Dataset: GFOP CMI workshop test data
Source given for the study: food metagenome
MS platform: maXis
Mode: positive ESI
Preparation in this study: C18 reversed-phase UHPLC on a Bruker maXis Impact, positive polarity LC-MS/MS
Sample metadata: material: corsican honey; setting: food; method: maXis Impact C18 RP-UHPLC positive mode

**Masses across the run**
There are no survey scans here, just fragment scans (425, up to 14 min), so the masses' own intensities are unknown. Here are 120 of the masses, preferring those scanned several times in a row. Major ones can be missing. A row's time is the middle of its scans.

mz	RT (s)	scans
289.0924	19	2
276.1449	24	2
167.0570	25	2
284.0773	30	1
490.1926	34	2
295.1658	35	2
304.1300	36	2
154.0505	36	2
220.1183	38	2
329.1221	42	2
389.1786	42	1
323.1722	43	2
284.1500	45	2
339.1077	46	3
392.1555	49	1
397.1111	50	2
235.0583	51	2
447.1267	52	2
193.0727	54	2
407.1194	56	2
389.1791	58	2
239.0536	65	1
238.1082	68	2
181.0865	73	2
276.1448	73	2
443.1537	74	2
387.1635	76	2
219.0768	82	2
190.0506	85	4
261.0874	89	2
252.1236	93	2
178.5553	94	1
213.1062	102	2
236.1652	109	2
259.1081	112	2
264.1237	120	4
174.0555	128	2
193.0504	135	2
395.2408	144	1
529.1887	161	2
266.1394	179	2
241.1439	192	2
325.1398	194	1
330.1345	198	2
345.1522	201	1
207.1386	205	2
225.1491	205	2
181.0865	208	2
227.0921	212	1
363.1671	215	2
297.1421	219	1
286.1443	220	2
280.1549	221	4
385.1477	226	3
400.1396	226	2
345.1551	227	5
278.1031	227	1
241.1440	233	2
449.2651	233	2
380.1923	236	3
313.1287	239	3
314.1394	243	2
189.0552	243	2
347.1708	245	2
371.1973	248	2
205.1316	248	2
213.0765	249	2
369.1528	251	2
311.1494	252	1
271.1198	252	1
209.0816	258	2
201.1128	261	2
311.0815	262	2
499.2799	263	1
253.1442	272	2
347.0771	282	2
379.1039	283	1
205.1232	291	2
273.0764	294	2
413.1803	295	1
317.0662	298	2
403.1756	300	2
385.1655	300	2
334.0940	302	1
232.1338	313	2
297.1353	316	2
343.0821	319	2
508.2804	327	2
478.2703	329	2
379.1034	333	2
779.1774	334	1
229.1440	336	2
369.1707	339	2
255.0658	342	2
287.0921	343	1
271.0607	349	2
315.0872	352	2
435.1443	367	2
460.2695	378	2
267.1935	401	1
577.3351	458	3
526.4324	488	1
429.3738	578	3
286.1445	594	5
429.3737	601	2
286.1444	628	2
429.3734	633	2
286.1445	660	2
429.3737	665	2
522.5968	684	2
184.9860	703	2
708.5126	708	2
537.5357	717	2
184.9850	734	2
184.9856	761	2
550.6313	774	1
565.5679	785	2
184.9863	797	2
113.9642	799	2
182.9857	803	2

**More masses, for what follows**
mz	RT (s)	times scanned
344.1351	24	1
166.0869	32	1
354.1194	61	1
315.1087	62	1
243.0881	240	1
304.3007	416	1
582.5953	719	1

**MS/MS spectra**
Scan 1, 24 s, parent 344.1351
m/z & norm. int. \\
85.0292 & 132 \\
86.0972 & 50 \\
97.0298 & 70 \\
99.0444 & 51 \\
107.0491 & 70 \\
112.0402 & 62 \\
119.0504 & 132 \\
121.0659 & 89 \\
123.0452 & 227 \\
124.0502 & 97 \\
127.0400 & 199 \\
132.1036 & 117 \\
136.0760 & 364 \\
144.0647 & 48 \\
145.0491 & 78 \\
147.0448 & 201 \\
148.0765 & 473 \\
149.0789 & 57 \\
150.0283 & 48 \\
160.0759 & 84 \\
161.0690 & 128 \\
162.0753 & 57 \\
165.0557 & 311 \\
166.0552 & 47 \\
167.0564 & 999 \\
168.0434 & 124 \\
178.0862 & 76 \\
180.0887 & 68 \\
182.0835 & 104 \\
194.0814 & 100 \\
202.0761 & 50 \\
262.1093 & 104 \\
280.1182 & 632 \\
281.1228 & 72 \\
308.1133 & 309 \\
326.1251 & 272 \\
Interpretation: Likely N-Fructosyl tyrosine, O=C(O)C(Cc1ccc(O)cc1)NCC1(O)OC(CO)C(O)C1O or a close isomer (C15H21NO8, [M+H]+). Estimated probability 0.78.
Assigned peaks:
85.0292 = C4H5O2+
86.0972 = C5H12N+
99.0444 = C5H7O2+
107.0491 = C7H7O+
112.0402 = C5H6NO2+
119.0504 = C8H7O+
121.0659 = C8H9O+
123.0452 = C7H7O2+
127.0400 = C6H7O3+
136.0760 = C8H10NO+
147.0448 = C9H7O2+
148.0765 = C9H10NO+
160.0759 = C10H10NO+
165.0557 = C9H9O3+
167.0564 = C5H11O6+
168.0434 = C8H8O4+•
178.0862 = C10H12NO2+
194.0814 = C10H12NO3+
262.1093 = C14H16NO4+
280.1182 = C14H18NO5+
308.1133 = C15H18NO6+
326.1251 = C15H20NO7+
Chance of each structure for C15H21NO8 [M+H]+:
N-(1-deoxy-fructopyranos-1-yl)-tyrosine betaine, O=C(O)C(Cc1ccc(O)cc1)NCC1(O)OCC(O)C(O)C1O, p=16%
N-Fructosyl tyrosine, O=C(O)C(Cc1ccc(O)cc1)NCC1(O)OC(CO)C(O)C1O, p=16%
O=C(O)C(Cc1ccc(O)cc1)NCC(=O)C(O)C(O)C(O)CO, p=4%
something else, p=64%

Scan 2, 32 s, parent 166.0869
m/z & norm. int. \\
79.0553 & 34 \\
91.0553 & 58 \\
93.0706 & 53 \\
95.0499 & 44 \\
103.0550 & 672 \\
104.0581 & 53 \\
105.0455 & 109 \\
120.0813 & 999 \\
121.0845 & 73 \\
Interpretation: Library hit: Phenylalanine; C9H11NO2; [M+H]+; NC(Cc1ccccc1)C(=O)O.
Assigned peaks:
79.0553 = C6H7+ from *c1ccccc1
91.0553 = C7H7+ benzyl/tropylium
93.0706 = C7H9+ from *Cc1ccccc1
95.0499 = C6H7O+
103.0550 = C8H7+
120.0813 = C8H10N+ phenylalanine immonium

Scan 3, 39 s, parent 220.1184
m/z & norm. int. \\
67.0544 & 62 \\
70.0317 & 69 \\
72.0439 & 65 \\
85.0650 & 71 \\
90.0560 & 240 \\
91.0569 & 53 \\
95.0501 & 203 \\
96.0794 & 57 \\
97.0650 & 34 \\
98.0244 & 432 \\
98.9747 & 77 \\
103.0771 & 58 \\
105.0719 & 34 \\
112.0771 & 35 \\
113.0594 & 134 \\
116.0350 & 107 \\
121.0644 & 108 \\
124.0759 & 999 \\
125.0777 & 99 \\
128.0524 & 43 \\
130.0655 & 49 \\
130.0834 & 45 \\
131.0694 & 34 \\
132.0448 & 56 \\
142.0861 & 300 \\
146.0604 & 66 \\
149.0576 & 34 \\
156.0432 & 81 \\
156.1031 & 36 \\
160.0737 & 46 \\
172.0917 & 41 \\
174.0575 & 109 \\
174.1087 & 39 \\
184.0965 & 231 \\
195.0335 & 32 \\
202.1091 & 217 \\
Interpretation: [M+H]+ of C9H17NO5: pantothenic acid, CC(C)(CO)C(O)C(=O)NCCC(=O)O. Estimated probability 0.93. Class: Organooxygen compounds.
Assigned peaks:
67.0544 = C5H7+
72.0439 = C3H6NO+
85.0650 = C5H9O+
90.0560 = C3H8NO2+
95.0501 = C6H7O+
98.0244 = C4H4NO2+
113.0594 = C6H9O2+
116.0350 = C4H6NO3+ from *C(=O)NCCC(=O)O
121.0644 = C8H9O+
124.0759 = C7H10NO+
130.0655 = C9H8N+
132.0448 = C8H6NO+
142.0861 = C7H12NO2+
202.1091 = C9H16NO4+
Chance of each structure for C9H17NO5 [M+H]+:
pantothenic acid, CC(C)(CO)C(O)C(=O)NCCC(=O)O, p=93%
something else, p=7%

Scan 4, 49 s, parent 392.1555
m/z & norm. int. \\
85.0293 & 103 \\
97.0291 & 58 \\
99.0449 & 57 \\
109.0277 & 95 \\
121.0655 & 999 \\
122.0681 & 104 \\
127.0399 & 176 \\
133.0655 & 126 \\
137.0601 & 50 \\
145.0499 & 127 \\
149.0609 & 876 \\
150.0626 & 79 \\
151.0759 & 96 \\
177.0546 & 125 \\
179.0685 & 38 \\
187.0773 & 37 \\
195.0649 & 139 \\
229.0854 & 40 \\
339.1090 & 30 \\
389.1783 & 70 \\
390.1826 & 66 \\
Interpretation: Tentative: Geniposidic acid (C16H22O10, [M+NH4]+), O=C(O)C1=COC(OC2OC(CO)C(O)C(O)C2O)C2C(CO)=CCC12, or a close isomer.
Assigned peaks:
85.0293 = C4H5O2+
121.0655 = C8H9O+
149.0609 = C9H9O2+
177.0546 = C10H9O3+

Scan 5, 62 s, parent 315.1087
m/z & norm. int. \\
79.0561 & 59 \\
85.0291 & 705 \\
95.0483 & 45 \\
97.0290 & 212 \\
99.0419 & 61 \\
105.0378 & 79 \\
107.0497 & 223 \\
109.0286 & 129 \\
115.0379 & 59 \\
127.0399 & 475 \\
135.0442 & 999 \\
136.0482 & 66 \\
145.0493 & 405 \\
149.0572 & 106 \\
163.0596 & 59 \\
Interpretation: [M+H]+ of C14H18O8; a weak lead is Mandelic acid O-Glucopyranoside, O=C(O)C(OC1OC(CO)C(O)C(O)C1O)c1ccccc1 or something close to it. Estimated probability 0.52.
Assigned peaks:
85.0291 = C4H5O2+
97.0290 = C5H5O2+
107.0497 = C7H7O+
109.0286 = C6H5O2+
127.0399 = C6H7O3+
135.0442 = C8H7O2+
145.0493 = C6H9O4+

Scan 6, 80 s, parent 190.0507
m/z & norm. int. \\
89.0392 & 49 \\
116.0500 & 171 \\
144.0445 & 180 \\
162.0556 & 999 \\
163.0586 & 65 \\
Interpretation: Putatively Kynurenic acid (C10H7NO3, [M+H]+): [nH]1c(C(=O)O)cc(=O)c2ccccc12 Alternative with the same formula: 1-oxo-1,2-dihydroisoquinoline-3-carboxylic acid (O=C(O)c1cc2ccccc2c(=O)[nH]1). (Quinolines and derivatives).
Assigned peaks:
89.0392 = C7H5+
116.0500 = C8H6N+
144.0445 = C9H6NO+
162.0556 = C9H8NO2+

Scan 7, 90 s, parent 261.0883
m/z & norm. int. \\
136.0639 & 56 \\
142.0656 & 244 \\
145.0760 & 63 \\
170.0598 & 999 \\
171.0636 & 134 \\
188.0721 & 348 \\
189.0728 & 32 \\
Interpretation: Tentatively O=C(O)C1Cc2c([nH]c3ccccc23)C(C(=O)O)N1 (C13H12N2O4, [M+H]+). Estimated probability 0.59.
Assigned peaks:
142.0656 = C10H8N+
145.0760 = C9H9N2+
170.0598 = C11H8NO+
188.0721 = C11H10NO2+
Chance of each structure for C13H12N2O4 [M+H]+:
O=C(O)C1Cc2c([nH]c3ccccc23)C(C(=O)O)N1, p=59%
something else, p=41%

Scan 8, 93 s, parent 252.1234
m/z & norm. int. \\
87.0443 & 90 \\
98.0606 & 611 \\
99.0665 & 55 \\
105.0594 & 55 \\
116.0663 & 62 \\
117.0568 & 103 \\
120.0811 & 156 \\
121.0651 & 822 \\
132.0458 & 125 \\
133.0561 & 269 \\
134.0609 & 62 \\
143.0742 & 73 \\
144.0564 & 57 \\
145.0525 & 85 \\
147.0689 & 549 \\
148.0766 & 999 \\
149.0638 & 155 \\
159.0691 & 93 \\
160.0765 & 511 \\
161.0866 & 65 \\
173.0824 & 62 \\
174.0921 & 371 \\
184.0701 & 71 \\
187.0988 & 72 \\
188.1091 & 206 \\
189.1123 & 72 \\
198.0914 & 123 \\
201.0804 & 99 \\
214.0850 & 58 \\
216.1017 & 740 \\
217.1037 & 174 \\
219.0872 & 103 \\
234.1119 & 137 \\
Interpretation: Tentatively 4-[[2-(4-methoxyphenyl)-2-oxoethyl]amino]butanoic acid, COc1ccc(C(=O)CNCCCC(=O)O)cc1 (C13H17NO4, [M+H]+). Estimated probability 0.70. Class: Organooxygen compounds.
Assigned peaks:
87.0443 = C4H7O2+
98.0606 = C5H8NO+
120.0811 = C8H10N+
121.0651 = C8H9O+
132.0458 = C8H6NO+
147.0689 = C9H9NO+•
148.0766 = C9H10NO+
160.0765 = C10H10NO+
173.0824 = C8H13O4+
174.0921 = C11H12NO+
198.0914 = C13H12NO+
Chance of each structure for C13H17NO4 [M+H]+:
4-[[2-(4-methoxyphenyl)-2-oxoethyl]amino]butanoic acid, COc1ccc(C(=O)CNCCCC(=O)O)cc1, p=70%
something else, p=30%

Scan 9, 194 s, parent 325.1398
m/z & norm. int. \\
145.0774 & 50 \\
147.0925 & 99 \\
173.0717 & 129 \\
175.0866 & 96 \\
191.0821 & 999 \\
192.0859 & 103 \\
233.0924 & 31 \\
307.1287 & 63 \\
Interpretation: Likely Quinoxalinedione + 2Methyl +, Cc1cc2[nH]c(=O)c(=O)n(CC(O)C(O)C(O)CO)c2cc1C (C15H20N2O6, [M+H]+). Estimated probability 0.79. Class: Diazanaphthalenes.
Assigned peaks:
145.0774 = C9H9N2+
147.0925 = C9H11N2+
173.0717 = C10H9N2O+
175.0866 = C10H11N2O+
191.0821 = C10H11N2O2+ from *n1c(=O)c(=O)[nH]c2cc(C)c(C)cc21
Chance of each structure for C15H20N2O6 [M+H]+:
Quinoxalinedione + 2Methyl +, Cc1cc2[nH]c(=O)c(=O)n(CC(O)C(O)C(O)CO)c2cc1C, p=79%
Cc1cc2[nH]c(=O)c(=O)[nH]c2c(CC(O)C(O)C(O)CO)c1C, p=5%
something else, p=16%

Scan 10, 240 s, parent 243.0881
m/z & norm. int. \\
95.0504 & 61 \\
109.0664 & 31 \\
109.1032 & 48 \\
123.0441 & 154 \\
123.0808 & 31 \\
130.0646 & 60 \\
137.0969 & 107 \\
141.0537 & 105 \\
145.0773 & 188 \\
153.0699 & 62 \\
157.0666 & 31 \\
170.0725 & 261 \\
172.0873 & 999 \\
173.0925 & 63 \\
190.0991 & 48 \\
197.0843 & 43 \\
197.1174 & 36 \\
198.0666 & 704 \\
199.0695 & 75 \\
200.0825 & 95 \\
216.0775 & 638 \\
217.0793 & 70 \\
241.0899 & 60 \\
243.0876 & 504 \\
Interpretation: Level 3: C12H10N4O2 | [M+H]+ | lumichrome or isomer | Cc1cc2nc3[nH]c(=O)[nH]c(=O)c3nc2cc1C. Belongs to Organoheterocyclic compounds > Pteridines and derivatives.
Assigned peaks:
145.0773 = C9H9N2+
170.0725 = C10H8N3+
172.0873 = C10H10N3+
198.0666 = C11H8N3O+
200.0825 = C11H10N3O+
216.0775 = C11H10N3O2+
243.0876 = precursor

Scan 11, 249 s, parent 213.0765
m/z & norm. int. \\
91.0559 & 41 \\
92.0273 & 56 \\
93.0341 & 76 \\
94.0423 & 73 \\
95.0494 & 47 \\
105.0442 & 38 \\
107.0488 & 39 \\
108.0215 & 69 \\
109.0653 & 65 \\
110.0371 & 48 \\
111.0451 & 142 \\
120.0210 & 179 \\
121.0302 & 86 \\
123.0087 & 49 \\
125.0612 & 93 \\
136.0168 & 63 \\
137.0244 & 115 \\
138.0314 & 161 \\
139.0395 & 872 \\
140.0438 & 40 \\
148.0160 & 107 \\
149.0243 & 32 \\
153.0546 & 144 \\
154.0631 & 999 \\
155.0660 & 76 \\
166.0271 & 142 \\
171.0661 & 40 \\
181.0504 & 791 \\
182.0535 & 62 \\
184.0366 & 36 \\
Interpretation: [M+H]+ of C10H12O5; a weak lead is Methyl syringate, COC(=O)c1cc(OC)c(O)c(OC)c1 or something close to it. Estimated probability 0.51. Class: Benzene and substituted derivatives.
Assigned peaks:
93.0341 = C6H5O+
95.0494 = C6H7O+
109.0653 = C7H9O+
111.0451 = C6H7O2+
120.0210 = C7H4O2+•
125.0612 = C7H9O2+
137.0244 = C7H5O3+
138.0314 = C7H6O3+•
139.0395 = C7H7O3+
153.0546 = C8H9O3+
154.0631 = C8H10O3+•
166.0271 = C8H6O4+•
181.0504 = C9H9O4+
Chance of each structure for C10H12O5 [M+H]+:
Methyl syringate, COC(=O)c1cc(OC)c(O)c(OC)c1, p=42%
COC(=O)c1cc(O)c(OC)c(OC)c1, p=19%
something else, p=39%

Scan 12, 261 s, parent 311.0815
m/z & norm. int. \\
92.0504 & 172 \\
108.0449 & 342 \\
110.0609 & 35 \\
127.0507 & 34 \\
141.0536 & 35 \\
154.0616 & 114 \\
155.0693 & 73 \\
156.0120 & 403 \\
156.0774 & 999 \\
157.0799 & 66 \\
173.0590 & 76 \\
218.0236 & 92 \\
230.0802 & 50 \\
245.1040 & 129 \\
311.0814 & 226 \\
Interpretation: Likely Sulfadimethoxine, COc1cc(NS(=O)(=O)c2ccc(N)cc2)nc(OC)n1 (C12H14N4O4S, [M+H]+). Estimated probability 0.79. Class: Benzene and substituted derivatives.
Assigned peaks:
92.0504 = C6H6N+ from *c1ccc(N)cc1
108.0449 = C6H6NO+
154.0616 = C6H8N3O2+ from *Nc1cc(OC)nc(OC)n1
156.0120 = C6H6NO2S+ from *S(=O)(=O)c1ccc(N)cc1
156.0774 = C6H10N3O2+ from *Nc1cc(OC)nc(OC)n1
218.0236 = C6H8N3O4S+ from *S(=O)(=O)Nc1cc(OC)nc(OC)n1
245.1040 = C12H13N4O2+
311.0814 = precursor
Chance of each structure for C12H14N4O4S [M+H]+:
Sulfadimethoxine, COc1cc(NS(=O)(=O)c2ccc(N)cc2)nc(OC)n1, p=79%
sulphamoprine, COc1cc(OC)nc(NS(=O)(=O)c2ccc(N)cc2)n1, p=9%
Sulfadoxine, COc1ncnc(NS(=O)(=O)c2ccc(N)cc2)c1OC, p=5%
something else, p=7%

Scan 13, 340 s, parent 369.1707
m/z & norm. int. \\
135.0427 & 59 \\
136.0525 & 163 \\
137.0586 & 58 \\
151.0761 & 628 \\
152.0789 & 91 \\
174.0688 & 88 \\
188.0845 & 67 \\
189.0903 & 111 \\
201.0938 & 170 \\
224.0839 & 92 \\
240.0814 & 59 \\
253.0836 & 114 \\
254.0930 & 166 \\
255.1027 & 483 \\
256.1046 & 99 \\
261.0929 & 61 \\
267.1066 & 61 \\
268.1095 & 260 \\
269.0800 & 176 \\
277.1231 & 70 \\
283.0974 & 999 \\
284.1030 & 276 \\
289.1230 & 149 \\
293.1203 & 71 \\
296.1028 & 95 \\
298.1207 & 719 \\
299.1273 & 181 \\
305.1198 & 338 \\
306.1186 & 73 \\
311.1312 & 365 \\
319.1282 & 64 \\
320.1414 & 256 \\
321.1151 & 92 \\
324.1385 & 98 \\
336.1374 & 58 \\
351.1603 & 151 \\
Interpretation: C22H26O6, seen as [M+H-H2O]+. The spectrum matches eudesmin, COc1ccc(C2OCC3C(c4ccc(OC)c(OC)c4)OCC23)cc1OC (MSI level 2). Belongs to Lignans, neolignans and related compounds > Furanoid lignans.
Assigned peaks:
136.0525 = C8H8O2+•
151.0761 = C9H11O2+
255.1027 = C16H15O3+
268.1095 = C17H16O3+•
277.1231 = C19H17O2+
283.0974 = C17H15O4+
289.1230 = C20H17O2+
298.1207 = C18H18O4+•
320.1414 = C21H20O3+•
351.1603 = C22H23O4+

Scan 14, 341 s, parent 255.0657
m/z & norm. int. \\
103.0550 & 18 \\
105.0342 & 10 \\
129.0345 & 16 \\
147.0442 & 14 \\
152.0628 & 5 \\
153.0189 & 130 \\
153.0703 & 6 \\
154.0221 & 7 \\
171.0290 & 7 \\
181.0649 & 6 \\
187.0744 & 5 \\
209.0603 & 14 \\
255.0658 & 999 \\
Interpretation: Level 2: Chrysin | C15H10O4 | [M+H]+ | c1(O)cc(O)cc2oc(-c3ccccc3)cc(=O)c12 Could also be 7,4'-Dihydroxyflavone (O=c1cc(-c2ccc(O)cc2)oc2cc(O)ccc12). Belongs to Flavonoids.
Assigned peaks:
103.0550 = C8H7+
105.0342 = C7H5O+
129.0345 = C9H5O+
147.0442 = C9H7O2+
153.0189 = C7H5O4+
153.0703 = C12H9+
209.0603 = C14H9O2+
255.0658 = precursor

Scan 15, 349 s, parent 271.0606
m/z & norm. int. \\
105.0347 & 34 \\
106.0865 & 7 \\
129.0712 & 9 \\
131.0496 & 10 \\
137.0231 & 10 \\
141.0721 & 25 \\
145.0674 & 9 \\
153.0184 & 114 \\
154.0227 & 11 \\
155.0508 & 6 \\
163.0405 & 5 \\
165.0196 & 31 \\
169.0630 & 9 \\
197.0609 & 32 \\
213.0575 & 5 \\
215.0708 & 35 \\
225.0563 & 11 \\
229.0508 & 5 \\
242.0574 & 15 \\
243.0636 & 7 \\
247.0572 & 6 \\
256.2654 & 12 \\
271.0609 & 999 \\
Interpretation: C15H10O5, seen as [M+H]+. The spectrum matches Galangin, O=c1c(O)c(-c2ccccc2)oc2cc(O)cc(O)c12 (MSI level 2). Belongs to Flavonoids.
Assigned peaks:
105.0347 = C7H5O+
131.0496 = C9H7O+
137.0231 = C7H5O3+
153.0184 = C7H5O4+
165.0196 = C8H5O4+
197.0609 = C13H9O2+
215.0708 = C13H11O3+
225.0563 = C14H9O3+
242.0574 = C14H10O4+•
271.0609 = precursor

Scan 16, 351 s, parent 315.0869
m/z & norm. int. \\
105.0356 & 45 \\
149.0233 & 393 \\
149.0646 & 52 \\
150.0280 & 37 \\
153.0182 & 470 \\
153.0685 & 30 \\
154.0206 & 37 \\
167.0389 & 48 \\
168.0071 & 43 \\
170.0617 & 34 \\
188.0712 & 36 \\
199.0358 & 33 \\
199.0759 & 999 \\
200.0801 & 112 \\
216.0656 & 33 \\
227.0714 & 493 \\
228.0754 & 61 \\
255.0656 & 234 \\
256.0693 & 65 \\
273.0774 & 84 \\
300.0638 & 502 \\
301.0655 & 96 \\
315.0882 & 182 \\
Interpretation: Likely CC(=O)OC1C(=O)c2c(O)cc(O)cc2OC1c1ccccc1 (C17H14O6, [M+H]+). Estimated probability 0.83.
Assigned peaks:
149.0233 = C8H5O3+
153.0182 = C7H5O4+
199.0759 = C13H11O2+
227.0714 = C14H11O3+
255.0656 = C15H11O4+ from *C1C(=O)c2c(O)cc(O)cc2OC1c1ccccc1
273.0774 = C15H13O5+
300.0638 = C16H12O6+•
315.0882 = precursor
Chance of each structure for C17H14O6 [M+H]+:
CC(=O)OC1C(=O)c2c(O)cc(O)cc2OC1c1ccccc1, p=83%
something else, p=17%

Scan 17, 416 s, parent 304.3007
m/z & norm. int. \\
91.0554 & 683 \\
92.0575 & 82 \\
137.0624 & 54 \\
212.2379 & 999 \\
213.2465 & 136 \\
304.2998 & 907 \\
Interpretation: Benzododecinium, CCCCCCCCCCCC[N+](C)(C)Cc1ccccc1 or a close isomer (C21H38N, [M]+). Estimated probability 0.97.
Assigned peaks:
91.0554 = C7H7+
212.2379 = C14H30N+
304.2998 = precursor

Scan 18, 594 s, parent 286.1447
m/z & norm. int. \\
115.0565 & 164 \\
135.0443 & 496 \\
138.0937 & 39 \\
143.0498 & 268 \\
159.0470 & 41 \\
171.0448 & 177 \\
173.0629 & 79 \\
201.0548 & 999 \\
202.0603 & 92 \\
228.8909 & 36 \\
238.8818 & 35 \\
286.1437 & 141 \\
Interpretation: Level 2: Piperine | C17H19NO3 | [M+H]+ | O=C(C=CC=Cc1ccc2c(c1)OCO2)N1CCCCC1.
Assigned peaks:
135.0443 = C8H7O2+
143.0498 = C10H7O+
171.0448 = C11H7O2+
201.0548 = C12H9O3+ from *C(=O)C=CC=Cc1ccc2c(c1)OCO2
286.1437 = precursor

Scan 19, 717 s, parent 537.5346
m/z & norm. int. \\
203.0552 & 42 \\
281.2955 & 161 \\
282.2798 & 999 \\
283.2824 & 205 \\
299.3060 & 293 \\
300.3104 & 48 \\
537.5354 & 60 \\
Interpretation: [M+H]+ of C34H68N2O2; a weak lead is N-[2-(hexadecanoylamino)ethyl]hexadecanamide, CCCCCCCCCCCCCCCC(=O)NCCNC(=O)CCCCCCCCCCCCCCC or something close to it. Estimated probability 0.65.
Assigned peaks:
281.2955 = C18H37N2+
282.2798 = C18H36NO+
299.3060 = C18H39N2O+
537.5354 = precursor

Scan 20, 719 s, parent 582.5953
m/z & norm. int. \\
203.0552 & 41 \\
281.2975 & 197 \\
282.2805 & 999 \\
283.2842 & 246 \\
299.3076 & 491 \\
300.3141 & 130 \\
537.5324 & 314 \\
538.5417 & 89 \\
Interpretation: Likely N-[2-(hexadecanoylamino)ethyl]octadecanamide, CCCCCCCCCCCCCCCCCC(=O)NCCNC(=O)CCCCCCCCCCCCCCC or a close isomer (C36H72N2O2, [M+NH4]+). Estimated probability 0.71.
Assigned peaks:
282.2805 = C18H36NO+
299.3076 = C18H39N2O+

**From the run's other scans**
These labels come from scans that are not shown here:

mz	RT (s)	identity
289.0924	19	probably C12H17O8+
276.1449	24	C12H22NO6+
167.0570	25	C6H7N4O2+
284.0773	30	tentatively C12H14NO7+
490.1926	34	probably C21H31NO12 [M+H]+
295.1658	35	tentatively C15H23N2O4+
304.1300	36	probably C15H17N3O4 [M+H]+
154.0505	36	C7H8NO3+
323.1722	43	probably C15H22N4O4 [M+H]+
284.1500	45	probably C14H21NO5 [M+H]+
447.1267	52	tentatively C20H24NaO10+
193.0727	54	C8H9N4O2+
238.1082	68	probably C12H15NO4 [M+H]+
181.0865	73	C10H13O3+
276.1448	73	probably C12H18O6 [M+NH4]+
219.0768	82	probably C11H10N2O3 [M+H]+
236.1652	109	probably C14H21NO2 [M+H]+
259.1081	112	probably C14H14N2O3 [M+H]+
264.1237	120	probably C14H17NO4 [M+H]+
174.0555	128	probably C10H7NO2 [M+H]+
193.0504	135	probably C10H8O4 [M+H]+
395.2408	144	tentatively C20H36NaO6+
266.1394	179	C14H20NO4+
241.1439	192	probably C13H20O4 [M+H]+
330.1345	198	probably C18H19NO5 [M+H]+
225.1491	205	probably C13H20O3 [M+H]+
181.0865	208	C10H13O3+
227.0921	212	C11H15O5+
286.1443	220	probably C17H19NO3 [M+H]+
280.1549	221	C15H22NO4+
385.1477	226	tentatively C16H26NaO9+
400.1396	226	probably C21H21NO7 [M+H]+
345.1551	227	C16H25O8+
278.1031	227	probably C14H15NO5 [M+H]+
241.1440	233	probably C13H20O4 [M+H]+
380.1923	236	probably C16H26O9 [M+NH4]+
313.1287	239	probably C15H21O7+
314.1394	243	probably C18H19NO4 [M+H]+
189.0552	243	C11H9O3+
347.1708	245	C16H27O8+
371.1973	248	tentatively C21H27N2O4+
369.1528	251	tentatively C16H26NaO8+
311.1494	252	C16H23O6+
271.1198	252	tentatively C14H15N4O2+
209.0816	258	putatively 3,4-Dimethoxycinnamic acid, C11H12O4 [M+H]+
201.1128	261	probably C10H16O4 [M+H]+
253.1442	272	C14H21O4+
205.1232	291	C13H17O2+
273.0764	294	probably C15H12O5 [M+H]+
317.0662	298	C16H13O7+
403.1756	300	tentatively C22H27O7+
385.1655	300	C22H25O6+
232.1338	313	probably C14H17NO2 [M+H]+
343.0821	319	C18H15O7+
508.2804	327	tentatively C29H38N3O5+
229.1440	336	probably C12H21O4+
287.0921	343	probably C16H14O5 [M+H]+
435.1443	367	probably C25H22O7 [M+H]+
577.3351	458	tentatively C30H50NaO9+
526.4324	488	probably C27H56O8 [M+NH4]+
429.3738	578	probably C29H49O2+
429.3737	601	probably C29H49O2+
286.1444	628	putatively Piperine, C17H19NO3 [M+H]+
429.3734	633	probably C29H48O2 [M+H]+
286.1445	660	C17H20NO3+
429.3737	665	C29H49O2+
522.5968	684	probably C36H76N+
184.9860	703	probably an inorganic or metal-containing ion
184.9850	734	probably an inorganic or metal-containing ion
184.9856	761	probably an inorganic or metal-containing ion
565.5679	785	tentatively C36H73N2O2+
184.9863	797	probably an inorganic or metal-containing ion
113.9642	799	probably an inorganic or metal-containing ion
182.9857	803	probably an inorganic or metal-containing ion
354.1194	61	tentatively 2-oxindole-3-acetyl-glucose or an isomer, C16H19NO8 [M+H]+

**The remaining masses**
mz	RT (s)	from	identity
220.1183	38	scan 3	pantothenic acid, C9H17NO5 [M+H]+
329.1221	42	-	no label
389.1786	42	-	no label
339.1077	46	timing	probably [M+H-2H2O]+ of the molecule that gives 392.1555 (tentatively Geniposidic acid or an isomer)
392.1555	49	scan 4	tentatively Geniposidic acid or an isomer, C16H22O10 [M+NH4]+
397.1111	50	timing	probably [M+Na]+ of the molecule that gives 392.1555 (tentatively Geniposidic acid or an isomer)
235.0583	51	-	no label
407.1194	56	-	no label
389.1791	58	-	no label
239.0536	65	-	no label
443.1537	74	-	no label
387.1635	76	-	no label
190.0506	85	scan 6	putatively Kynurenic acid or an isomer, C10H7NO3 [M+H]+
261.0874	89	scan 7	tentatively O=C(O)C1Cc2c([nH]c3ccccc23)C(C(=O)O)N1, C13H12N2O4 [M+H]+
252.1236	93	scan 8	tentatively 4-[[2-(4-methoxyphenyl)-2-oxoethyl]amino]butanoic acid, C13H17NO4 [M+H]+
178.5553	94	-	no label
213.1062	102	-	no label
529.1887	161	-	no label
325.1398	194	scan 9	likely Quinoxalinedione + 2Methyl +, C15H20N2O6 [M+H]+
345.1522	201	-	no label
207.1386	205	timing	probably [M+H-H2O]+ of the molecule that gives 225.1491 (C13H20O3)
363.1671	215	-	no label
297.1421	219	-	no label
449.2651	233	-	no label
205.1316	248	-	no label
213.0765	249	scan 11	tentatively Methyl syringate or an isomer, C10H12O5 [M+H]+
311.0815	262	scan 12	likely Sulfadimethoxine, C12H14N4O4S [M+H]+, often an added standard
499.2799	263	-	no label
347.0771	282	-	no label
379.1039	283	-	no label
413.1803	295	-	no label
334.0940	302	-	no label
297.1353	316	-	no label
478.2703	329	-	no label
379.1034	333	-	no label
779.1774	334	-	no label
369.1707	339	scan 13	putatively eudesmin, C22H26O6 [M+H-H2O]+
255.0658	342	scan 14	putatively Chrysin or an isomer, C15H10O4 [M+H]+
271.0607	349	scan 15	putatively Galangin, C15H10O5 [M+H]+
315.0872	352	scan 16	likely CC(=O)OC1C(=O)c2c(O)cc(O)cc2OC1c1ccccc1, C17H14O6 [M+H]+
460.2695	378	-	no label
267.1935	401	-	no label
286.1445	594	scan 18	putatively Piperine, C17H19NO3 [M+H]+
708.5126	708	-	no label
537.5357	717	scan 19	tentatively N-[2-(hexadecanoylamino)ethyl]hexadecanamide or an isomer, C34H68N2O2 [M+H]+, usually a lab contaminant
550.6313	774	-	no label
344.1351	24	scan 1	likely N-Fructosyl tyrosine or an isomer, C15H21NO8 [M+H]+
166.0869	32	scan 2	putatively Phenylalanine, C9H11NO2 [M+H]+
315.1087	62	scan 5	tentatively Mandelic acid O-Glucopyranoside or an isomer, C14H18O8 [M+H]+
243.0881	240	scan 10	tentatively lumichrome or an isomer, C12H10N4O2 [M+H]+
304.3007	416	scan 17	Benzododecinium or an isomer, C21H38N [M]+, usually a lab contaminant
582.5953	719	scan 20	likely N-[2-(hexadecanoylamino)ethyl]octadecanamide or an isomer, C36H72N2O2 [M+NH4]+, usually a lab contaminant

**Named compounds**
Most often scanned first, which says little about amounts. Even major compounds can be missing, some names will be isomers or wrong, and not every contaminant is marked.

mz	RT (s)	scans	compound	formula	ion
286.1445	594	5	putatively Piperine	C17H19NO3	[M+H]+
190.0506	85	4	putatively Kynurenic acid or an isomer	C10H7NO3	[M+H]+
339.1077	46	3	tentatively Geniposidic acid or an isomer	C16H22O10	probably [M+H-2H2O]+
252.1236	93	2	tentatively 4-[[2-(4-methoxyphenyl)-2-oxoethyl]amino]butanoic acid	C13H17NO4	[M+H]+
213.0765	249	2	tentatively Methyl syringate or an isomer	C10H12O5	[M+H]+
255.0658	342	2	putatively Chrysin or an isomer	C15H10O4	[M+H]+
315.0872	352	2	likely CC(=O)OC1C(=O)c2c(O)cc(O)cc2OC1c1ccccc1	C17H14O6	[M+H]+
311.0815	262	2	likely Sulfadimethoxine, often an added standard	C12H14N4O4S	[M+H]+
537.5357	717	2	tentatively N-[2-(hexadecanoylamino)ethyl]hexadecanamide or an isomer, usually a lab contaminant	C34H68N2O2	[M+H]+
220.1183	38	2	pantothenic acid	C9H17NO5	[M+H]+
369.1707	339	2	putatively eudesmin	C22H26O6	[M+H-H2O]+
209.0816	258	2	putatively 3,4-Dimethoxycinnamic acid	C11H12O4	[M+H]+
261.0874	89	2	tentatively O=C(O)C1Cc2c([nH]c3ccccc23)C(C(=O)O)N1	C13H12N2O4	[M+H]+
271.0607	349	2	putatively Galangin	C15H10O5	[M+H]+
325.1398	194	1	likely Quinoxalinedione + 2Methyl +	C15H20N2O6	[M+H]+
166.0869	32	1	putatively Phenylalanine	C9H11NO2	[M+H]+
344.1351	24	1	likely N-Fructosyl tyrosine or an isomer	C15H21NO8	[M+H]+
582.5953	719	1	likely N-[2-(hexadecanoylamino)ethyl]octadecanamide or an isomer, usually a lab contaminant	C36H72N2O2	[M+NH4]+
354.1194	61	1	tentatively 2-oxindole-3-acetyl-glucose or an isomer	C16H19NO8	[M+H]+
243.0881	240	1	tentatively lumichrome or an isomer	C12H10N4O2	[M+H]+
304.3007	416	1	Benzododecinium or an isomer, usually a lab contaminant	C21H38N	[M]+
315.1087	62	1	tentatively Mandelic acid O-Glucopyranoside or an isomer	C14H18O8	[M+H]+